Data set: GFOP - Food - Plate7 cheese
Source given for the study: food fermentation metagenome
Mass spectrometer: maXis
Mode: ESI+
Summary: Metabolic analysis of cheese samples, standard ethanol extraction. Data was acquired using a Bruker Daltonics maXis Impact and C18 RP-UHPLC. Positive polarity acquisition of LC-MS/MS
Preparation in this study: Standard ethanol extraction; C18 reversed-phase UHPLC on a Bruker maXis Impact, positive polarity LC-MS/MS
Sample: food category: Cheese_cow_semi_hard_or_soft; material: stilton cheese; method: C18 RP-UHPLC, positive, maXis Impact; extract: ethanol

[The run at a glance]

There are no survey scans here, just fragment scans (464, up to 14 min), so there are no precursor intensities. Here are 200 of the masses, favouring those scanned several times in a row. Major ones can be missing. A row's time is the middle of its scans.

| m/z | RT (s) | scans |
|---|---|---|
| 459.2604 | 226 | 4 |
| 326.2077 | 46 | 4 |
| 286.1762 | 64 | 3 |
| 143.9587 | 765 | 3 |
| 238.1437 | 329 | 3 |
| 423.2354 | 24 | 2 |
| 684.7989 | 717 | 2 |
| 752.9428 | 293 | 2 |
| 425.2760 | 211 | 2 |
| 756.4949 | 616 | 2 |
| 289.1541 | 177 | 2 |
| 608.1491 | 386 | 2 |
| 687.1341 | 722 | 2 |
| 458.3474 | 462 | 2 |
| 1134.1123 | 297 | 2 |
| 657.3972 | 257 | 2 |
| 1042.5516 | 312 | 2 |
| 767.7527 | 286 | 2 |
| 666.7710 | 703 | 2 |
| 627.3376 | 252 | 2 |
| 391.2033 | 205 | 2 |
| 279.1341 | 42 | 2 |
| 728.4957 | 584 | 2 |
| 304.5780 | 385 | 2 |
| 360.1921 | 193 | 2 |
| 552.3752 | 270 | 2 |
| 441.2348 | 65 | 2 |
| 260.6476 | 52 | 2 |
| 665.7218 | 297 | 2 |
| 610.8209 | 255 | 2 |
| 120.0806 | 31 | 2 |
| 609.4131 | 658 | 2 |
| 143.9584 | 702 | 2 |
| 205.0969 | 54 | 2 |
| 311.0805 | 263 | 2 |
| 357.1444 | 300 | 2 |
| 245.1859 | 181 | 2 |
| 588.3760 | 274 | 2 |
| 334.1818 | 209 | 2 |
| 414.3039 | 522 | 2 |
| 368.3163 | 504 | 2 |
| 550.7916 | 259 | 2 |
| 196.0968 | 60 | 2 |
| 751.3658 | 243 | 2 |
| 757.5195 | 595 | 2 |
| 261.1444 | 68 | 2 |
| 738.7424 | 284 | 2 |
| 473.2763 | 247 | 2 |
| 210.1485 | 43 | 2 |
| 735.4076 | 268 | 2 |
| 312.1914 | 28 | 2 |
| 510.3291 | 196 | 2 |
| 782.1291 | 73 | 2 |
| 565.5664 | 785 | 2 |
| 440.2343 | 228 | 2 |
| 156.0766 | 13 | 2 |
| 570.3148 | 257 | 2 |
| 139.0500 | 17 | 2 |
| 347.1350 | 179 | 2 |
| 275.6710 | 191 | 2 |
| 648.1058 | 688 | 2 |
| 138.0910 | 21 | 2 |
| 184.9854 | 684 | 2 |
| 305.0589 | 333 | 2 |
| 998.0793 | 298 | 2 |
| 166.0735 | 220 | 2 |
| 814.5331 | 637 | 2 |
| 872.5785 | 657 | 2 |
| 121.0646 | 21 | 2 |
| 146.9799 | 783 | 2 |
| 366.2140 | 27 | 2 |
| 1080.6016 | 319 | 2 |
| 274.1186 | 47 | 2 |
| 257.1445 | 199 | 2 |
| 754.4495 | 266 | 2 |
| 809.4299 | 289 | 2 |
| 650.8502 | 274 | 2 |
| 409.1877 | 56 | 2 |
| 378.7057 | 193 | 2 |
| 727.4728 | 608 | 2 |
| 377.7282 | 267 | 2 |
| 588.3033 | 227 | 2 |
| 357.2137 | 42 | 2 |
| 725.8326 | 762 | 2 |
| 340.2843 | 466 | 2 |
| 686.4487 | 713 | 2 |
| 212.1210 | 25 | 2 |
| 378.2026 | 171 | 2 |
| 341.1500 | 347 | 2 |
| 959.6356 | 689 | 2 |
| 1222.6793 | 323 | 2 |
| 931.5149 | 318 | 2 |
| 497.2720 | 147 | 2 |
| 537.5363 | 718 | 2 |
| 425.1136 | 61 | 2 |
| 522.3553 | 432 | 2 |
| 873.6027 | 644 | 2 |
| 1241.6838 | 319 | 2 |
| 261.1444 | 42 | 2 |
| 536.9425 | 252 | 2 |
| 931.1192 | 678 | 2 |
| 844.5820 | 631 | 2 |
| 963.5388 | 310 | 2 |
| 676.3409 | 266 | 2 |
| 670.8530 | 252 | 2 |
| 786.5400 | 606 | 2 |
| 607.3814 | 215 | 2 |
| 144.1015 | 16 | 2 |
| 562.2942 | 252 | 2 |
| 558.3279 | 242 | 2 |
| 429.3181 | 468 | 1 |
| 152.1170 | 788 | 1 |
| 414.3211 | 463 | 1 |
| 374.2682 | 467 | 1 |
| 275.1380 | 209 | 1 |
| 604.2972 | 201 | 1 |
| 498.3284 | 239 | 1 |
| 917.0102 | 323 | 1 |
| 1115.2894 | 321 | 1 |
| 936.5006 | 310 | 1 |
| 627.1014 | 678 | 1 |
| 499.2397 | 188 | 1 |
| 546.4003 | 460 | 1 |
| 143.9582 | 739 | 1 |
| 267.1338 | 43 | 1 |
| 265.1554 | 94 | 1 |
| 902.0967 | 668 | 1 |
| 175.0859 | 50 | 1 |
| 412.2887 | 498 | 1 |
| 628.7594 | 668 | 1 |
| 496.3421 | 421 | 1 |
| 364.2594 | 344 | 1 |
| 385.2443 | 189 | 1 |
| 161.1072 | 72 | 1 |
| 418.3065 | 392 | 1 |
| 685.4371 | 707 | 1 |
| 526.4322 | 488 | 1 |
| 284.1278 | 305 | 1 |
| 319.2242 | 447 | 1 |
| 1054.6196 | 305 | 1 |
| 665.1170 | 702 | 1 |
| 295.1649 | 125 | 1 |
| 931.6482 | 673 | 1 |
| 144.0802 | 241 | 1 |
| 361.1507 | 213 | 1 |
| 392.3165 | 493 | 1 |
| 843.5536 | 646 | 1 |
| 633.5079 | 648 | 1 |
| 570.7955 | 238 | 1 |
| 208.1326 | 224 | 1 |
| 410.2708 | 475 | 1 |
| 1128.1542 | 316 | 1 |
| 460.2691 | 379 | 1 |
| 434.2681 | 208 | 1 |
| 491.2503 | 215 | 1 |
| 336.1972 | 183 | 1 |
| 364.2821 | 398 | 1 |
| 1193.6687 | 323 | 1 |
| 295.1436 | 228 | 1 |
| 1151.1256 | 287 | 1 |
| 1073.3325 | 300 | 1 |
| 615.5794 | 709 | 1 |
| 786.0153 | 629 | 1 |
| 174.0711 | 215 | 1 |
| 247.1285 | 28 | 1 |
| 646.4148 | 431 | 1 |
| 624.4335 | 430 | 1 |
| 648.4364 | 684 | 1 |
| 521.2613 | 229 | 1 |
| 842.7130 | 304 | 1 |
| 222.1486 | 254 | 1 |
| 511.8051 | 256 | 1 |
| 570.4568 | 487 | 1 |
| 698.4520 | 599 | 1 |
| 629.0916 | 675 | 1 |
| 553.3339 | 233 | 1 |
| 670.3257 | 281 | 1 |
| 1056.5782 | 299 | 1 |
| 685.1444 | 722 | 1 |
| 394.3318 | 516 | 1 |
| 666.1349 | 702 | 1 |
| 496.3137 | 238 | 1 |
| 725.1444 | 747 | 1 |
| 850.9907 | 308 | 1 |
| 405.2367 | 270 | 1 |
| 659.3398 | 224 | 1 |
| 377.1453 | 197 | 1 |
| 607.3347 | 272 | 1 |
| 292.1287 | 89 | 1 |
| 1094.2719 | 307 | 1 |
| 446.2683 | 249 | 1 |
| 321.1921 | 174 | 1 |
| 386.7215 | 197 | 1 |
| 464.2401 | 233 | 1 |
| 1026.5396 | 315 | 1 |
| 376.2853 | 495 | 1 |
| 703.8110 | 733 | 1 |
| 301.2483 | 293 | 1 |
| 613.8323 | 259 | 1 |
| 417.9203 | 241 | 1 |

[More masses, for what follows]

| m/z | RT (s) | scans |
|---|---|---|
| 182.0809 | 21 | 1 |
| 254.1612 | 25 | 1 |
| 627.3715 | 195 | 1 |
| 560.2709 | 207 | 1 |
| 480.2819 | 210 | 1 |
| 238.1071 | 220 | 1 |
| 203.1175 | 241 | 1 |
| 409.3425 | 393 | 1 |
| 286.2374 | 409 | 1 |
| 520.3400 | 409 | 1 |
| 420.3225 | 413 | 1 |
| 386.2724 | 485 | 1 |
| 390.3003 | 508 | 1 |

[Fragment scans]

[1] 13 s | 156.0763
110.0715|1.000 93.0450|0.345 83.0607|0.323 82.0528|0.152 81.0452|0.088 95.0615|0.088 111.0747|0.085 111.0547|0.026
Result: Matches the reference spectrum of histidine. Formula C6H9N3O2, ion [M+H]+, structure NC(Cc1c[nH]cn1)C(=O)O. No standard was run, so an isomer is possible. Belongs to Carboxylic acids and derivatives.
Peak assignments: 81.0452 C4H5N2+ from *Cc1c[nH]cn1; 83.0607 C4H7N2+ from *Cc1c[nH]cn1; 93.0450 C5H5N2+; 110.0715 C5H8N3+ histidine immonium; 111.0547 C5H7N2O+

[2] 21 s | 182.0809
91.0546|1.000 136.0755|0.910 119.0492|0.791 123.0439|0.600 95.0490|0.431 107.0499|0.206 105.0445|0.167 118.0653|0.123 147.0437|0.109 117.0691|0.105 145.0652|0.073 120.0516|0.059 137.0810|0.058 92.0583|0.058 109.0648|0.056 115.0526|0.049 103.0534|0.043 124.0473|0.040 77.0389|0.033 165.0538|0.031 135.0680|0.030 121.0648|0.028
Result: [M+H]+, C9H11NO3, NC(Cc1ccc(O)cc1)C(=O)O, Tyrosine [level 2]. Class: Carboxylic acids and derivatives.
Peak assignments: 77.0389 C6H5+ phenyl; 91.0546 C7H7+ benzyl/tropylium; 95.0490 C6H7O+ from *c1ccc(O)cc1; 103.0534 C8H7+; 107.0499 C7H7O+ hydroxybenzyl; 109.0648 C7H9O+ from *Cc1ccc(O)cc1; 118.0653 C8H8N+; 119.0492 C8H7O+; 121.0648 C8H9O+; 123.0439 C7H7O2+; 136.0755 C8H10NO+ tyrosine immonium; 147.0437 C9H7O2+; 165.0538 C9H9O3+

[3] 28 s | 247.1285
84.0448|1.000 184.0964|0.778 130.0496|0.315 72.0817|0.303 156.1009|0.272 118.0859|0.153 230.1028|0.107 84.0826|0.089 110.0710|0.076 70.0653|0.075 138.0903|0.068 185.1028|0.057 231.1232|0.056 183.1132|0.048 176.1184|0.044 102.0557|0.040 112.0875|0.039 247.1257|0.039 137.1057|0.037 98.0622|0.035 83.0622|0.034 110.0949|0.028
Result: [M+H]+ of C10H18N2O5; best candidate, uncertain: gamma-glutamylvaline, CC(C)C(NC(=O)CCC(N)C(=O)O)C(=O)O. Estimated probability 0.55. Class: Carboxylic acids and derivatives.
Peak assignments: 70.0653 C4H8N+; 72.0817 C4H10N+; 84.0448 C4H6NO+; 102.0557 C4H8NO2+; 118.0859 C5H12NO2+; 130.0496 C5H8NO3+; 156.1009 C8H14NO2+; 183.1132 C9H15N2O2+; 184.0964 C9H14NO3+; 230.1028 C10H16NO5+
Ranked candidates for C10H18N2O5 [M+H]+: gamma-glutamylvaline, CC(C)C(NC(=O)CCC(N)C(=O)O)C(=O)O (55%); 2-amino-5-[[(1S)-1-carboxybutyl]amino]-5-oxopentanoic acid, CCCC(NC(=O)CCC(N)C(=O)O)C(=O)O (4%); H-glu-val-oh, CC(C)C(NC(=O)C(N)CCC(=O)O)C(=O)O (3%); something else (38%)

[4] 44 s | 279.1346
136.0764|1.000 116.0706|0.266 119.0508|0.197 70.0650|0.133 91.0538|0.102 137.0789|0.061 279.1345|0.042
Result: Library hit: tyrosyl-proline; C14H18N2O4; [M+H]+; NC(Cc1ccc(O)cc1)C(=O)N1CCCC1C(=O)O. Class: Organic acids and derivatives > Carboxylic acids and derivatives.
Peak assignments: 70.0650 C4H8N+ pyrrolinium (proline/pyrrolidine immonium); 91.0538 C7H7+ benzyl/tropylium; 116.0706 C5H10NO2+ from *N1CCCC1C(=O)O; 136.0764 C8H10NO+ tyrosine immonium; 279.1345 C14H19N2O4+ (precursor)

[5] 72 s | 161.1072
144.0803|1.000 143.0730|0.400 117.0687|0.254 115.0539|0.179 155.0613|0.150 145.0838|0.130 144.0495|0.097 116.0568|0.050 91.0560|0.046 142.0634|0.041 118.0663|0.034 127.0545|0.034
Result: Likely Tryptamine, NCCc1c[nH]c2ccccc12 (C10H12N2, [M+H]+). Estimated probability 0.83. Class: Indoles and derivatives.
Peak assignments: 115.0539 C9H7+; 143.0730 C10H9N+•; 144.0803 C10H10N+
Ranked candidates for C10H12N2 [M+H]+: Tryptamine, NCCc1c[nH]c2ccccc12 (83%); something else (17%)

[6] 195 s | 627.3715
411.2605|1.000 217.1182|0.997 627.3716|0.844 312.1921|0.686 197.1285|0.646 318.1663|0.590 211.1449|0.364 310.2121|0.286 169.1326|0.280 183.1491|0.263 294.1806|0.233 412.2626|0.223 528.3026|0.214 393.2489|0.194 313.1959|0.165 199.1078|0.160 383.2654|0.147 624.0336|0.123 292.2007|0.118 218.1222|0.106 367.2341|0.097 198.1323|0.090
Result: Tentatively CCC(C)C(NC(=O)C1CCCN1C(=O)C(N)C(C)C)C(=O)NC(C(=O)N1CCCC1C(=O)NC(C(=O)O)C(C)O)C(C)O or a related isomer (C29H50N6O9, [M+H]+). Estimated probability 0.52. Class: Polypeptides.
Peak assignments: 169.1326 C9H17N2O+; 183.1491 C10H19N2O+; 197.1285 C10H17N2O2+; 199.1078 C9H15N2O3+; 211.1449 C11H19N2O2+; 217.1182 C9H17N2O4+; 294.1806 C15H24N3O3+; 310.2121 C16H28N3O3+; 312.1921 C15H26N3O4+; 318.1663 C13H24N3O6+; 367.2341 C18H31N4O4+; 383.2654 C19H35N4O4+; 411.2605 C20H35N4O5+; 528.3026 C24H42N5O8+; 627.3716 C29H51N6O9+ (precursor)
Ranked candidates for C29H50N6O9 [M+H]+: CCC(C)C(NC(=O)C1CCCN1C(=O)C(N)C(C)C)C(=O)NC(C(=O)N1CCCC1C(=O)NC(C(=O)O)C(C)O)C(C)O (38%); CC(C)CC(NC(=O)C1CCCN1C(=O)C(N)C(C)C)C(=O)NC(C(=O)N1CCCC1C(=O)NC(C(=O)O)C(C)O)C(C)O (in silico) (4%); something else (58%)

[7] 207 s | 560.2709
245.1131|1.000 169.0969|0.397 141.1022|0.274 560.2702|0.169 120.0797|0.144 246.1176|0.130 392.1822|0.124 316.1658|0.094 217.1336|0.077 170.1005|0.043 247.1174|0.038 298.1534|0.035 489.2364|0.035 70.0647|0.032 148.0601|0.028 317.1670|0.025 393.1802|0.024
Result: [M+H]+ of C27H37N5O8; probably CC(N)C(=O)N1CCCC1C(=O)NC(Cc1ccccc1)C(=O)N1CCCC1C(=O)NC(CCC(=O)O)C(=O)O or a near isomer. Estimated probability 0.78. Class: Polypeptides.
Peak assignments: 120.0797 C8H10N+; 141.1022 C7H13N2O+; 169.0969 C8H13N2O2+; 217.1336 C13H17N2O+; 245.1131 C10H17N2O5+; 316.1658 C17H22N3O3+; 392.1822 C19H26N3O6+; 560.2702 C27H38N5O8+ (precursor)

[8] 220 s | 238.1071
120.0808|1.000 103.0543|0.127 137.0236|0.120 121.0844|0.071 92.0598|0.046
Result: C12H15NO4, seen as [M+H]+; assigned to N-lactoyl-phenylalanine, CC(O)C(=O)NC(Cc1ccccc1)C(=O)O. Estimated probability 0.92. Class: Carboxylic acids and derivatives.
Peak assignments: 103.0543 C8H7+; 120.0808 C8H10N+ phenylalanine immonium; 137.0236 C7H5O3+
Ranked candidates for C12H15NO4 [M+H]+: N-lactoyl-phenylalanine, CC(O)C(=O)NC(Cc1ccccc1)C(=O)O (92%); something else (8%)

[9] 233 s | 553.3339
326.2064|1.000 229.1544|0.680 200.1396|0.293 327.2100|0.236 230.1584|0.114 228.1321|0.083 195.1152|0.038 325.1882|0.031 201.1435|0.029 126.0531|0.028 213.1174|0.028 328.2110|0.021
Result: Tentatively CCC(C)C(NC(=O)C(N)CC(N)=O)C(=O)N1CCCC1C(=O)N1CCCC1C(=O)NC(CC(C)C)C(=O)O or a related isomer (C26H44N6O7, [M+H]+). Estimated probability 0.52. Class: Polypeptides.
Peak assignments: 200.1396 C9H18N3O2+; 229.1544 C11H21N2O3+; 326.2064 C16H28N3O4+

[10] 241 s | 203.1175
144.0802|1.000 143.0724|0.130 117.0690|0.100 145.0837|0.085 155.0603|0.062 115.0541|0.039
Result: [M+H]+, C12H14N2O, CC(=O)NCCc1c[nH]c2ccccc12, N-Acetyltryptamine [level 2]. (Organoheterocyclic compounds > Indoles and derivatives).
Peak assignments: 115.0541 C9H7+; 117.0690 C9H9+; 143.0724 C10H9N+•; 144.0802 C10H10N+ from *CCc1c[nH]c2ccccc12; 155.0603 C10H7N2+

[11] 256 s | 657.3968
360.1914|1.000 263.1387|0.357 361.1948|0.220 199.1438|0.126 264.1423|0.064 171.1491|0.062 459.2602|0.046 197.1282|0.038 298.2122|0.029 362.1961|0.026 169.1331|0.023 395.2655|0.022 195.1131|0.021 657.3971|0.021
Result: [M+H]+ of C34H52N6O7; probably CC(C)C(N)C(=O)NC(C(=O)NC(C(=O)N1CCCC1C(=O)N1CCCC1C(=O)NC(Cc1ccccc1)C(=O)O)C(C)C)C(C)C or a near isomer. Estimated probability 0.72. Class: Polypeptides.
Peak assignments: 171.1491 C9H19N2O+; 199.1438 C10H19N2O2+; 263.1387 C14H19N2O3+; 360.1914 C19H26N3O4+; 459.2602 C24H35N4O5+; 657.3971 C34H53N6O7+ (precursor)

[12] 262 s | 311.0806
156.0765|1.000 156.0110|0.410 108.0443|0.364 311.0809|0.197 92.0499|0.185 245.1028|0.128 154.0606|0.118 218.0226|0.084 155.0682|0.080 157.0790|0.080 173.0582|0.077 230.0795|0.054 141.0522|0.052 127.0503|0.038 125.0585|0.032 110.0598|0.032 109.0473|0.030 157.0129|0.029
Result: Likely Sulfadimethoxine, COc1cc(NS(=O)(=O)c2ccc(N)cc2)nc(OC)n1 (C12H14N4O4S, [M+H]+). Estimated probability 0.79. Class: Benzene and substituted derivatives.
Peak assignments: 92.0499 C6H6N+ from *c1ccc(N)cc1; 108.0443 C6H6NO+; 154.0606 C6H8N3O2+ from *Nc1cc(OC)nc(OC)n1; 156.0110 C6H6NO2S+ from *S(=O)(=O)c1ccc(N)cc1; 156.0765 C6H10N3O2+ from *Nc1cc(OC)nc(OC)n1; 218.0226 C6H8N3O4S+ from *S(=O)(=O)Nc1cc(OC)nc(OC)n1; 245.1028 C12H13N4O2+; 311.0809 C12H15N4O4S+ (precursor)
Ranked candidates for C12H14N4O4S [M+H]+: Sulfadimethoxine, COc1cc(NS(=O)(=O)c2ccc(N)cc2)nc(OC)n1 (79%); sulphamoprine, COc1cc(OC)nc(NS(=O)(=O)c2ccc(N)cc2)n1 (9%); Sulfadoxine, COc1ncnc(NS(=O)(=O)c2ccc(N)cc2)c1OC (5%); something else (7%)

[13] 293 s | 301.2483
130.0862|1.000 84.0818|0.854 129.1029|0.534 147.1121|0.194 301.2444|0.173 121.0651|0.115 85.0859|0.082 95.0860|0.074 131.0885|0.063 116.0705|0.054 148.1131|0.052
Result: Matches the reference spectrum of Lys-C10:0. Formula C16H32N2O3, ion [M+H]+, structure C(CCCC)CCCCC(=O)NC(CCCCN)C(=O)O. The isomer C10:0 N-Acyl Lysine (CCCCCCCCCC(=O)NCCCCC(N)C(=O)O) fits about as well.
Peak assignments: 95.0860 C7H11+; 129.1029 C6H13N2O+; 130.0862 C6H12NO2+; 147.1121 C6H15N2O2+

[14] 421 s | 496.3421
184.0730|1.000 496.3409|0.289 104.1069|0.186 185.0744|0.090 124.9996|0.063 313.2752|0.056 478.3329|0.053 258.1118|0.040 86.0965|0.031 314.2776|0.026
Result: lysophosphatidylcholine; LPC 16:0; C24H50NO7P; [M+H]+.
Peak assignments: 104.1069 C5H14NO+; 124.9996 C2H6O4P+; 184.0730 C5H15NO4P+; 496.3409 C24H51NO7P+ (precursor)

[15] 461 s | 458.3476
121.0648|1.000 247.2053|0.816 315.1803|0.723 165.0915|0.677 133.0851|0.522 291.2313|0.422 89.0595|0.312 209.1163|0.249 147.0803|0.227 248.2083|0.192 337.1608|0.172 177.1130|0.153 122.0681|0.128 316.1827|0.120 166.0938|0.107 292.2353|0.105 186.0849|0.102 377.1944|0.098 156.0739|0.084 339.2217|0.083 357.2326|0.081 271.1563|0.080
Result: Tentatively CCCCCCC(C)(C)c1ccc(OCCOCCOCCOCCOCCO)cc1 or a related isomer (C25H44O6, [M+NH4]+). Estimated probability 0.52. Class: Benzene and substituted derivatives.
Peak assignments: 121.0648 C8H9O+; 147.0803 C10H11O+; 165.0915 C10H13O2+; 209.1163 C12H17O3+; 247.2053 C17H27O+; 315.1803 C16H27O6+
Ranked candidates for C25H44O6 [M+NH4]+: CCCCCCC(C)(C)c1ccc(OCCOCCOCCOCCOCCO)cc1 (43%); CCCCCCCCCc1ccc(OCCOCCOCCOCCOCCO)cc1 (11%); CCCCCC(C)(CC)c1ccc(OCCOCCOCCOCCOCCO)cc1 (4%); CCC(C)CCC(CC)c1ccc(OCCOCCOCCOCCOCCO)cc1 (4%); something else (38%)

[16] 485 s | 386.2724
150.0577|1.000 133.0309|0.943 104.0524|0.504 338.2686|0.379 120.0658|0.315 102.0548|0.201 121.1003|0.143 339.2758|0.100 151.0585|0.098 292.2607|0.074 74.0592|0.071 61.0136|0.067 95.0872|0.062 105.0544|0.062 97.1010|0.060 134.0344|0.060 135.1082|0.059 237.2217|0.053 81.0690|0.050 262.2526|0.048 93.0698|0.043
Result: Likely the lipid FA 16:1 amide of methionine (C21H39NO3S, [M+H]+). Estimated probability 0.78.
Peak assignments: 74.0592 C3H8NO+; 81.0690 C6H9+; 93.0698 C7H9+; 97.1010 C7H13+; 102.0548 C4H8NO2+; 104.0524 C4H10NS+; 120.0658 C4H10NO3+; 121.1003 C9H13+; 133.0309 C5H9O2S+; 150.0577 C5H12NO2S+; 237.2217 C16H29O+; 262.2526 C18H32N+; 338.2686 C20H36NO3+

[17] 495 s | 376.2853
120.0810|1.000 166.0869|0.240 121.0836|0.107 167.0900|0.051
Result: Tentatively N-Tetradecanoylphenylalanine, CCCCCCCCCCCCCC(=O)NC(Cc1ccccc1)C(=O)O or a related isomer (C23H37NO3, [M+H]+). Estimated probability 0.52. Class: Carboxylic acids and derivatives.
Peak assignments: 120.0810 C8H10N+; 166.0869 C9H12NO2+

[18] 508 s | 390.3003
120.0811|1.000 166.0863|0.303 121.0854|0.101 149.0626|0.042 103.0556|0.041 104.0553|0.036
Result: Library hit: Phe-C15:0; C24H39NO3; [M+H]+; CCCCCCCCCCCCCCC(=O)NC(Cc1ccccc1)C(=O)O. Branching and double-bond position are not determined by this spectrum.
Peak assignments: 120.0811 C8H10N+; 166.0863 C9H12NO2+

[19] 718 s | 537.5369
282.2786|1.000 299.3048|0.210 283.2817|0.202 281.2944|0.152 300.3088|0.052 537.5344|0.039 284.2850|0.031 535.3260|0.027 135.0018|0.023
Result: Tentatively N-[2-(hexadecanoylamino)ethyl]hexadecanamide, CCCCCCCCCCCCCCCC(=O)NCCNC(=O)CCCCCCCCCCCCCCC or a related isomer (C34H68N2O2, [M+H]+). Estimated probability 0.68. Class: Fatty Acyls.
Peak assignments: 281.2944 C18H37N2+; 282.2786 C18H36NO+; 299.3048 C18H39N2O+; 537.5344 C34H69N2O2+ (precursor)

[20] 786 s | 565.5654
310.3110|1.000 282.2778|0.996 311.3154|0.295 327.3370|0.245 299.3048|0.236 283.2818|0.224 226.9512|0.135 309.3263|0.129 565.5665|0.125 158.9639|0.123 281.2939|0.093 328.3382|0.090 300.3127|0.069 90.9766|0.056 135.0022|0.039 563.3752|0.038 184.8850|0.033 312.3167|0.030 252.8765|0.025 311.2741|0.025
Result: Tentatively N-[2-(hexadecanoylamino)ethyl]octadecanamide, CCCCCCCCCCCCCCCCCC(=O)NCCNC(=O)CCCCCCCCCCCCCCC or a related isomer (C36H72N2O2, [M+H]+). Estimated probability 0.57.
Peak assignments: 281.2939 C18H37N2+; 282.2778 C18H36NO+; 299.3048 C18H39N2O+; 309.3263 C20H41N2+; 310.3110 C20H40NO+; 327.3370 C20H43N2O+; 565.5665 C36H73N2O2+ (precursor)

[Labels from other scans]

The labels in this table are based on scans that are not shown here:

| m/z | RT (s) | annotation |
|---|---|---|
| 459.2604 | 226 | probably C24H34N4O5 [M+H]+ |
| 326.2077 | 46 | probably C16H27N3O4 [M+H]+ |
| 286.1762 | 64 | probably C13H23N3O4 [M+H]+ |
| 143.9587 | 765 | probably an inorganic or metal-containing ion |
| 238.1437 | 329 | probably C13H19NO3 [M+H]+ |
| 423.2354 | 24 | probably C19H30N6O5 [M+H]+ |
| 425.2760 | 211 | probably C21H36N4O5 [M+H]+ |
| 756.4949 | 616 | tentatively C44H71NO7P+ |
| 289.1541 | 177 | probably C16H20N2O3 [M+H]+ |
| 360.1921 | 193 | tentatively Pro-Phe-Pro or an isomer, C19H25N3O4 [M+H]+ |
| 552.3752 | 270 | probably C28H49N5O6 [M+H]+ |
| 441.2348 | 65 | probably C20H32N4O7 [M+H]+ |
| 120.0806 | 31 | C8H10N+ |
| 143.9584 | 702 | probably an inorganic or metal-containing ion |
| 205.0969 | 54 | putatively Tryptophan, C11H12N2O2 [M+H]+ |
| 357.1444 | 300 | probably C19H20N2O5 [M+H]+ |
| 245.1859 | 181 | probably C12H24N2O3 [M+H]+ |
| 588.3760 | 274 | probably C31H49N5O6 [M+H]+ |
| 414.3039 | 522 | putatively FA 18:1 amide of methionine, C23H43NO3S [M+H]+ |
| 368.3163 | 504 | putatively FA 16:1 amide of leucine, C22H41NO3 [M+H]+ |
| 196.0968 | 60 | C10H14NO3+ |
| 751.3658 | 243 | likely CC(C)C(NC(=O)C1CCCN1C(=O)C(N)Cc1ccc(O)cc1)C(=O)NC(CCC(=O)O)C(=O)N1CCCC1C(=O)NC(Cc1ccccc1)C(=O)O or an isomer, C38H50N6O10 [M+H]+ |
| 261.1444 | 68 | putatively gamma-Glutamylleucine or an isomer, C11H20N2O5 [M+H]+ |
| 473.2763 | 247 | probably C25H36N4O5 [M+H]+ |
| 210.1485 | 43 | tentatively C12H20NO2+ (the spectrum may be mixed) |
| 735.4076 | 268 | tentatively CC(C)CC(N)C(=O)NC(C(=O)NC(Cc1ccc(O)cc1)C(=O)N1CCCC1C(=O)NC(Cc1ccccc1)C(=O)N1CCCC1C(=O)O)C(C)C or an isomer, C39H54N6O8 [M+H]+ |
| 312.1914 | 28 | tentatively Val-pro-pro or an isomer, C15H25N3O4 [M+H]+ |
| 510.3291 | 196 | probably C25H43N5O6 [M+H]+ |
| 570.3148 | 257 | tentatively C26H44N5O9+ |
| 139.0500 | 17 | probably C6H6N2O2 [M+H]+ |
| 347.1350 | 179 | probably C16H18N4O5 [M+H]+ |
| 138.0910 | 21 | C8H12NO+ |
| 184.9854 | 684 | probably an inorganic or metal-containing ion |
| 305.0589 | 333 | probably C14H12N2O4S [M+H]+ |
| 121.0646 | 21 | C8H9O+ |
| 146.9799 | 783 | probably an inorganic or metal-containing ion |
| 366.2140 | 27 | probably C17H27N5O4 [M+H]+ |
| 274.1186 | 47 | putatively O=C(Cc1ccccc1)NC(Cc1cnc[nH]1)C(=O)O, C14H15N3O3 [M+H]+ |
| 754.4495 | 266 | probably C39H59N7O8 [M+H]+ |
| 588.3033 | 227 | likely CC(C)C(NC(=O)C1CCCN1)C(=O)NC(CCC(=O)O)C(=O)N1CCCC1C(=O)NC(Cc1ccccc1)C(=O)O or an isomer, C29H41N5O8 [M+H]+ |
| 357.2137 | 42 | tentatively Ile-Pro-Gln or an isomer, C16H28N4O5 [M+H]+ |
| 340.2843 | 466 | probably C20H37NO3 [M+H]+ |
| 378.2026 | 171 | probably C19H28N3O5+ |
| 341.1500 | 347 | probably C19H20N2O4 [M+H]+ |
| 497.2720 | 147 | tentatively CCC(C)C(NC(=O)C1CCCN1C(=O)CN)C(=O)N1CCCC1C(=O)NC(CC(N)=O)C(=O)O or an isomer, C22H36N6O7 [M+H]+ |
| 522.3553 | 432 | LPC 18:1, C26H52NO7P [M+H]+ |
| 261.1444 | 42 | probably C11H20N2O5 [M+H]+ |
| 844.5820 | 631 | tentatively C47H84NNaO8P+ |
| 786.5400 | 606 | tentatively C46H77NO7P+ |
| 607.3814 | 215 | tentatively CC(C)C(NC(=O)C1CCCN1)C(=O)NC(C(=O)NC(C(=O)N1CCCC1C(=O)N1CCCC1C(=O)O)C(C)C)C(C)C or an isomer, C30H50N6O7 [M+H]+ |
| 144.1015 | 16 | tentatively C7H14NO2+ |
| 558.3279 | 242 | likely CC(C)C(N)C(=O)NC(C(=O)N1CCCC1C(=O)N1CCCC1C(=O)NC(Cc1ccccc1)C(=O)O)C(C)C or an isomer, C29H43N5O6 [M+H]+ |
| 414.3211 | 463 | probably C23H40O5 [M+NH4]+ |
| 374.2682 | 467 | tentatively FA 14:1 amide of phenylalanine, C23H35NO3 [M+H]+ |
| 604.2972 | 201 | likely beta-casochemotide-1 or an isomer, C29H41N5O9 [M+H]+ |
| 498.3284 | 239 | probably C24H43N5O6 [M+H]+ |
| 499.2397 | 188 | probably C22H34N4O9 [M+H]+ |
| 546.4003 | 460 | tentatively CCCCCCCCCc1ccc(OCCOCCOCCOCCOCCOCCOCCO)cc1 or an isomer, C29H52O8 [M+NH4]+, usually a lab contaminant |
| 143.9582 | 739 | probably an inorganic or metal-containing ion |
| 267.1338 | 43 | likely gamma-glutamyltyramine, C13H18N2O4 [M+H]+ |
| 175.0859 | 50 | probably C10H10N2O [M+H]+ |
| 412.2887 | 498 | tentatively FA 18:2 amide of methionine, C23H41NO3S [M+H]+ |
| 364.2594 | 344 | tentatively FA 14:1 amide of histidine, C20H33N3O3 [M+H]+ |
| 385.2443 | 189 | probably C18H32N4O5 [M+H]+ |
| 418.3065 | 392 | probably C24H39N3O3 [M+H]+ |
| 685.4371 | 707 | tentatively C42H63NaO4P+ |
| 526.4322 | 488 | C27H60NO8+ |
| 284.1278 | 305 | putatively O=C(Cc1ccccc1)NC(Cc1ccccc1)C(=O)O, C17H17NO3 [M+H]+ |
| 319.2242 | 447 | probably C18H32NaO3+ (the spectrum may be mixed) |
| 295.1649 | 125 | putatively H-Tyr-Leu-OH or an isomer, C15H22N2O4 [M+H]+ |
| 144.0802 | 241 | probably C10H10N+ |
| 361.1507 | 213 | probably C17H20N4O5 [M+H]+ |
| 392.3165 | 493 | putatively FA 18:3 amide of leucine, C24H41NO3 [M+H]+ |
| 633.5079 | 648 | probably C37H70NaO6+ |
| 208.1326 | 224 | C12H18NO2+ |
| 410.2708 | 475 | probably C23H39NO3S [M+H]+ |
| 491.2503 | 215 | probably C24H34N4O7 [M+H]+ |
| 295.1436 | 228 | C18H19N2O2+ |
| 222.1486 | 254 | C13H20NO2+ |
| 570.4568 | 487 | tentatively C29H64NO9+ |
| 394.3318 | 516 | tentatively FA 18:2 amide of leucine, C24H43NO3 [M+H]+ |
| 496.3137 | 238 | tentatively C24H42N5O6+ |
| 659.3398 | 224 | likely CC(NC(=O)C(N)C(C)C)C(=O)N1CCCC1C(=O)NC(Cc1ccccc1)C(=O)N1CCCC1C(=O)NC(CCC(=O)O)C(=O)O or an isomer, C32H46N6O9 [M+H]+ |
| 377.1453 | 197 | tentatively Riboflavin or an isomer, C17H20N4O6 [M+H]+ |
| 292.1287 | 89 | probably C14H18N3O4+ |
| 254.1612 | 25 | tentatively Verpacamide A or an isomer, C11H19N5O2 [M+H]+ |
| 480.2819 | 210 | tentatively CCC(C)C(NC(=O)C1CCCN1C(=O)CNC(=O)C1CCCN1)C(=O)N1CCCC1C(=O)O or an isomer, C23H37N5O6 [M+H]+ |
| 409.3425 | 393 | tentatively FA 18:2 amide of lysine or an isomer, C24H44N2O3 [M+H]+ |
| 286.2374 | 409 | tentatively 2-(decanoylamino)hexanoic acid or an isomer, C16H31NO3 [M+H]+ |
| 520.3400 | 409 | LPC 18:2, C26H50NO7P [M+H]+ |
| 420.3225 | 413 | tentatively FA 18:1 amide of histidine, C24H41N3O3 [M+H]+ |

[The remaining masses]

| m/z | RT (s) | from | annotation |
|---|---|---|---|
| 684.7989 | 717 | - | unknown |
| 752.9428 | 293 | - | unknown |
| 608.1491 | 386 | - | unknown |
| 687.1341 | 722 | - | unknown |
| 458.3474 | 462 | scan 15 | tentatively CCCCCCC(C)(C)c1ccc(OCCOCCOCCOCCOCCO)cc1 or an isomer, C25H44O6 [M+NH4]+, usually a lab contaminant |
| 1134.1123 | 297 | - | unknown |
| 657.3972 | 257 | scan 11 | likely CC(C)C(N)C(=O)NC(C(=O)NC(C(=O)N1CCCC1C(=O)N1CCCC1C(=O)NC(Cc1ccccc1)C(=O)O)C(C)C)C(C)C or an isomer, C34H52N6O7 [M+H]+ |
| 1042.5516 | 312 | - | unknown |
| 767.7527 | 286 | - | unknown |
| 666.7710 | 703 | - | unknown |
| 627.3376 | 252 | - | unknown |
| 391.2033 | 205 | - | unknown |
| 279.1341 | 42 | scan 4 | putatively tyrosyl-proline, C14H18N2O4 [M+H]+ |
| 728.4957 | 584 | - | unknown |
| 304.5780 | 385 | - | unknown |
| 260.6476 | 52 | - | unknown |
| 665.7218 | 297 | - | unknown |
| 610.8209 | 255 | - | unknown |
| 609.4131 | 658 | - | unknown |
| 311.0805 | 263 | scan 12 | likely Sulfadimethoxine, C12H14N4O4S [M+H]+, often an added standard |
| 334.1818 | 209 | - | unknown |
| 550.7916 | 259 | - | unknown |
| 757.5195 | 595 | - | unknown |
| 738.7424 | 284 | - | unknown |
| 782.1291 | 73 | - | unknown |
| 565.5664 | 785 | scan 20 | tentatively N-[2-(hexadecanoylamino)ethyl]octadecanamide or an isomer, C36H72N2O2 [M+H]+, usually a lab contaminant |
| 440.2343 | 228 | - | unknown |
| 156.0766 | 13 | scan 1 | putatively histidine, C6H9N3O2 [M+H]+ |
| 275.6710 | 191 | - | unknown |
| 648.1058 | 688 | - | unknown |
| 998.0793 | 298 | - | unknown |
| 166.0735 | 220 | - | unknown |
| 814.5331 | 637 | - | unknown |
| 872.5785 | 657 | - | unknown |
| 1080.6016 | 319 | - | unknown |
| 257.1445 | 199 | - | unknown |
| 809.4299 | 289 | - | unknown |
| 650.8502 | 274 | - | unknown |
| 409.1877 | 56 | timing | probably [2M+H]+ of the molecule that gives 205.0969 (putatively Tryptophan) |
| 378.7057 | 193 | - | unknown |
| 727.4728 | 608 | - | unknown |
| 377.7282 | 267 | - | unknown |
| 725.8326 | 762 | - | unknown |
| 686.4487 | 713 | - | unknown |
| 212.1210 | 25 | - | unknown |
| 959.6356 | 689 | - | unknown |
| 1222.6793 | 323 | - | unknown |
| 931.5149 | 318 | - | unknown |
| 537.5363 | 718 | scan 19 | tentatively N-[2-(hexadecanoylamino)ethyl]hexadecanamide or an isomer, C34H68N2O2 [M+H]+, usually a lab contaminant |
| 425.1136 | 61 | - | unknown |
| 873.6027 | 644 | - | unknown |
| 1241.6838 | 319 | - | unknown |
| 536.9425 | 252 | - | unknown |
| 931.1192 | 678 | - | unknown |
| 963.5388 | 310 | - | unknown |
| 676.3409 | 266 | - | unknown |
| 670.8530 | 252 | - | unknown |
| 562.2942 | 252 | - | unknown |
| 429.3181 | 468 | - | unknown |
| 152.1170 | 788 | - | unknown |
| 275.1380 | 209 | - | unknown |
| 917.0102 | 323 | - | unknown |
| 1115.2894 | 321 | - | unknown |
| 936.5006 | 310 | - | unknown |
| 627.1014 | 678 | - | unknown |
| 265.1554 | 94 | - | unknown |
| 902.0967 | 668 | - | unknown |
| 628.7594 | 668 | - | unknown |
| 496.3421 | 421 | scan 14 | LPC 16:0, C24H50NO7P [M+H]+ |
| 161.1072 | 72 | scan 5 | likely Tryptamine, C10H12N2 [M+H]+ |
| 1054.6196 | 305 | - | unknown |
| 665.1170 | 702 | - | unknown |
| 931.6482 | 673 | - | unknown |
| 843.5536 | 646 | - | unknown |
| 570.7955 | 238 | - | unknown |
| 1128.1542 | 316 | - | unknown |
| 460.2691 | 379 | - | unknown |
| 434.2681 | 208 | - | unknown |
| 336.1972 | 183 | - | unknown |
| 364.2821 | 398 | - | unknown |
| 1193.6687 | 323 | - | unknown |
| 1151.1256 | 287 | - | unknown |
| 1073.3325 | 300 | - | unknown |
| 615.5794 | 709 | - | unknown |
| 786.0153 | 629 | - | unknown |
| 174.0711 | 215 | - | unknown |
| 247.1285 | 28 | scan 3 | tentatively gamma-glutamylvaline, C10H18N2O5 [M+H]+ |
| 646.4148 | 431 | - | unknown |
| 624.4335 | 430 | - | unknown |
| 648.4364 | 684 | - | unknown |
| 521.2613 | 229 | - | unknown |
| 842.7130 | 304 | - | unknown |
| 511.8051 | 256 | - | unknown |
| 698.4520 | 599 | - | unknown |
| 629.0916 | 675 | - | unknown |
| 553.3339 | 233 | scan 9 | tentatively CCC(C)C(NC(=O)C(N)CC(N)=O)C(=O)N1CCCC1C(=O)N1CCCC1C(=O)NC(CC(C)C)C(=O)O or an isomer, C26H44N6O7 [M+H]+ |
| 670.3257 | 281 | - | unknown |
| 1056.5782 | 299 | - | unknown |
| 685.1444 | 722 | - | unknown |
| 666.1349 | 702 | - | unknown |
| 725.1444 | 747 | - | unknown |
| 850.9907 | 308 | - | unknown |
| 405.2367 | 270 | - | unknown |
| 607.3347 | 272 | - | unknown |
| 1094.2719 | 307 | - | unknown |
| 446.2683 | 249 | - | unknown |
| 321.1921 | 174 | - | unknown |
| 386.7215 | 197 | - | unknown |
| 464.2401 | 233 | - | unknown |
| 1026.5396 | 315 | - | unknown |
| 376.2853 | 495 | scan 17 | tentatively N-Tetradecanoylphenylalanine or an isomer, C23H37NO3 [M+H]+ |
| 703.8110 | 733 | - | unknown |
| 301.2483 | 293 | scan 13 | putatively Lys-C10:0 or an isomer, C16H32N2O3 [M+H]+ |
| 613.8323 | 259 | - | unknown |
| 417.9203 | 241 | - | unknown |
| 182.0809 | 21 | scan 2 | putatively Tyrosine, C9H11NO3 [M+H]+ |
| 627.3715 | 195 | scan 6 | tentatively CCC(C)C(NC(=O)C1CCCN1C(=O)C(N)C(C)C)C(=O)NC(C(=O)N1CCCC1C(=O)NC(C(=O)O)C(C)O)C(C)O or an isomer, C29H50N6O9 [M+H]+ |
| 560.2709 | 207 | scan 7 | likely CC(N)C(=O)N1CCCC1C(=O)NC(Cc1ccccc1)C(=O)N1CCCC1C(=O)NC(CCC(=O)O)C(=O)O or an isomer, C27H37N5O8 [M+H]+ |
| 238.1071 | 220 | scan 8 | N-lactoyl-phenylalanine, C12H15NO4 [M+H]+ |
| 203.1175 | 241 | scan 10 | putatively N-Acetyltryptamine, C12H14N2O [M+H]+ |
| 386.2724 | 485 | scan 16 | likely FA 16:1 amide of methionine, C21H39NO3S [M+H]+ |
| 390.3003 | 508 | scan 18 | putatively Phe-C15:0 or an isomer, C24H39NO3 [M+H]+ |

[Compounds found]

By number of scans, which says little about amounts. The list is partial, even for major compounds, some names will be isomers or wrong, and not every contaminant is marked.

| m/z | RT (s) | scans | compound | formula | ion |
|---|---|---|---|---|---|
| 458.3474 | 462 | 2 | tentatively CCCCCCC(C)(C)c1ccc(OCCOCCOCCOCCOCCO)cc1 or an isomer, usually a lab contaminant | C25H44O6 | [M+NH4]+ |
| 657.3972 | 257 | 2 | likely CC(C)C(N)C(=O)NC(C(=O)NC(C(=O)N1CCCC1C(=O)N1CCCC1C(=O)NC(Cc1ccccc1)C(=O)O)C(C)C)C(C)C or an isomer | C34H52N6O7 | [M+H]+ |
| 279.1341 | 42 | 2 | putatively tyrosyl-proline | C14H18N2O4 | [M+H]+ |
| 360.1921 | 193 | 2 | tentatively Pro-Phe-Pro or an isomer | C19H25N3O4 | [M+H]+ |
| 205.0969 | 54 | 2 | putatively Tryptophan | C11H12N2O2 | [M+H]+ |
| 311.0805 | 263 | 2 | likely Sulfadimethoxine, often an added standard | C12H14N4O4S | [M+H]+ |
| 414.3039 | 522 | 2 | putatively FA 18:1 amide of methionine | C23H43NO3S | [M+H]+ |
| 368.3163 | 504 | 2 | putatively FA 16:1 amide of leucine | C22H41NO3 | [M+H]+ |
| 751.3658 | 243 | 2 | likely CC(C)C(NC(=O)C1CCCN1C(=O)C(N)Cc1ccc(O)cc1)C(=O)NC(CCC(=O)O)C(=O)N1CCCC1C(=O)NC(Cc1ccccc1)C(=O)O or an isomer | C38H50N6O10 | [M+H]+ |
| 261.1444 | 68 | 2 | putatively gamma-Glutamylleucine or an isomer | C11H20N2O5 | [M+H]+ |
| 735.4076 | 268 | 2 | tentatively CC(C)CC(N)C(=O)NC(C(=O)NC(Cc1ccc(O)cc1)C(=O)N1CCCC1C(=O)NC(Cc1ccccc1)C(=O)N1CCCC1C(=O)O)C(C)C or an isomer | C39H54N6O8 | [M+H]+ |
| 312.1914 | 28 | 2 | tentatively Val-pro-pro or an isomer | C15H25N3O4 | [M+H]+ |
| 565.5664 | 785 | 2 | tentatively N-[2-(hexadecanoylamino)ethyl]octadecanamide or an isomer, usually a lab contaminant | C36H72N2O2 | [M+H]+ |
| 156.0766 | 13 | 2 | putatively histidine | C6H9N3O2 | [M+H]+ |
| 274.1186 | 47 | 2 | putatively O=C(Cc1ccccc1)NC(Cc1cnc[nH]1)C(=O)O | C14H15N3O3 | [M+H]+ |
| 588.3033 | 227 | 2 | likely CC(C)C(NC(=O)C1CCCN1)C(=O)NC(CCC(=O)O)C(=O)N1CCCC1C(=O)NC(Cc1ccccc1)C(=O)O or an isomer | C29H41N5O8 | [M+H]+ |
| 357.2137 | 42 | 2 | tentatively Ile-Pro-Gln or an isomer | C16H28N4O5 | [M+H]+ |
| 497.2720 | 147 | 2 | tentatively CCC(C)C(NC(=O)C1CCCN1C(=O)CN)C(=O)N1CCCC1C(=O)NC(CC(N)=O)C(=O)O or an isomer | C22H36N6O7 | [M+H]+ |
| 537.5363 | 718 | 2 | tentatively N-[2-(hexadecanoylamino)ethyl]hexadecanamide or an isomer, usually a lab contaminant | C34H68N2O2 | [M+H]+ |
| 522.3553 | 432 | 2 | LPC 18:1 | C26H52NO7P | [M+H]+ |
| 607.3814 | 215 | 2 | tentatively CC(C)C(NC(=O)C1CCCN1)C(=O)NC(C(=O)NC(C(=O)N1CCCC1C(=O)N1CCCC1C(=O)O)C(C)C)C(C)C or an isomer | C30H50N6O7 | [M+H]+ |
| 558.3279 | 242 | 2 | likely CC(C)C(N)C(=O)NC(C(=O)N1CCCC1C(=O)N1CCCC1C(=O)NC(Cc1ccccc1)C(=O)O)C(C)C or an isomer | C29H43N5O6 | [M+H]+ |
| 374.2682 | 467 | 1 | tentatively FA 14:1 amide of phenylalanine | C23H35NO3 | [M+H]+ |
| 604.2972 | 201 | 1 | likely beta-casochemotide-1 or an isomer | C29H41N5O9 | [M+H]+ |
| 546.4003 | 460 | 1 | tentatively CCCCCCCCCc1ccc(OCCOCCOCCOCCOCCOCCOCCO)cc1 or an isomer, usually a lab contaminant | C29H52O8 | [M+NH4]+ |
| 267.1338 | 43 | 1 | likely gamma-glutamyltyramine | C13H18N2O4 | [M+H]+ |
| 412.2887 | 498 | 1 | tentatively FA 18:2 amide of methionine | C23H41NO3S | [M+H]+ |
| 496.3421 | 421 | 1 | LPC 16:0 | C24H50NO7P | [M+H]+ |
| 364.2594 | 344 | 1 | tentatively FA 14:1 amide of histidine | C20H33N3O3 | [M+H]+ |
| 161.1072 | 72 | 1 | likely Tryptamine | C10H12N2 | [M+H]+ |
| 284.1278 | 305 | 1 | putatively O=C(Cc1ccccc1)NC(Cc1ccccc1)C(=O)O | C17H17NO3 | [M+H]+ |
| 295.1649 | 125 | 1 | putatively H-Tyr-Leu-OH or an isomer | C15H22N2O4 | [M+H]+ |
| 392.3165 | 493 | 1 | putatively FA 18:3 amide of leucine | C24H41NO3 | [M+H]+ |
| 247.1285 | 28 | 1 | tentatively gamma-glutamylvaline | C10H18N2O5 | [M+H]+ |
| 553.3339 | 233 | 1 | tentatively CCC(C)C(NC(=O)C(N)CC(N)=O)C(=O)N1CCCC1C(=O)N1CCCC1C(=O)NC(CC(C)C)C(=O)O or an isomer | C26H44N6O7 | [M+H]+ |
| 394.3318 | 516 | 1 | tentatively FA 18:2 amide of leucine | C24H43NO3 | [M+H]+ |
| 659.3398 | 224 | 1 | likely CC(NC(=O)C(N)C(C)C)C(=O)N1CCCC1C(=O)NC(Cc1ccccc1)C(=O)N1CCCC1C(=O)NC(CCC(=O)O)C(=O)O or an isomer | C32H46N6O9 | [M+H]+ |
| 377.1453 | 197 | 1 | tentatively Riboflavin or an isomer | C17H20N4O6 | [M+H]+ |
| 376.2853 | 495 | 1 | tentatively N-Tetradecanoylphenylalanine or an isomer | C23H37NO3 | [M+H]+ |
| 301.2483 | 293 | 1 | putatively Lys-C10:0 or an isomer | C16H32N2O3 | [M+H]+ |
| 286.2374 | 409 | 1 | tentatively 2-(decanoylamino)hexanoic acid or an isomer | C16H31NO3 | [M+H]+ |
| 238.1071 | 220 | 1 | N-lactoyl-phenylalanine | C12H15NO4 | [M+H]+ |
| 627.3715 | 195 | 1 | tentatively CCC(C)C(NC(=O)C1CCCN1C(=O)C(N)C(C)C)C(=O)NC(C(=O)N1CCCC1C(=O)NC(C(=O)O)C(C)O)C(C)O or an isomer | C29H50N6O9 | [M+H]+ |
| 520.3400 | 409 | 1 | LPC 18:2 | C26H50NO7P | [M+H]+ |
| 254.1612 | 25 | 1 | tentatively Verpacamide A or an isomer | C11H19N5O2 | [M+H]+ |
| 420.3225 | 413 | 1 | tentatively FA 18:1 amide of histidine | C24H41N3O3 | [M+H]+ |
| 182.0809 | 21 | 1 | putatively Tyrosine | C9H11NO3 | [M+H]+ |
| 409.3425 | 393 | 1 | tentatively FA 18:2 amide of lysine or an isomer | C24H44N2O3 | [M+H]+ |
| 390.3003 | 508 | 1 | putatively Phe-C15:0 or an isomer | C24H39NO3 | [M+H]+ |
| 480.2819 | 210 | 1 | tentatively CCC(C)C(NC(=O)C1CCCN1C(=O)CNC(=O)C1CCCN1)C(=O)N1CCCC1C(=O)O or an isomer | C23H37N5O6 | [M+H]+ |
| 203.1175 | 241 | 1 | putatively N-Acetyltryptamine | C12H14N2O | [M+H]+ |
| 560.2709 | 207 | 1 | likely CC(N)C(=O)N1CCCC1C(=O)NC(Cc1ccccc1)C(=O)N1CCCC1C(=O)NC(CCC(=O)O)C(=O)O or an isomer | C27H37N5O8 | [M+H]+ |
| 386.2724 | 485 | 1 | likely FA 16:1 amide of methionine | C21H39NO3S | [M+H]+ |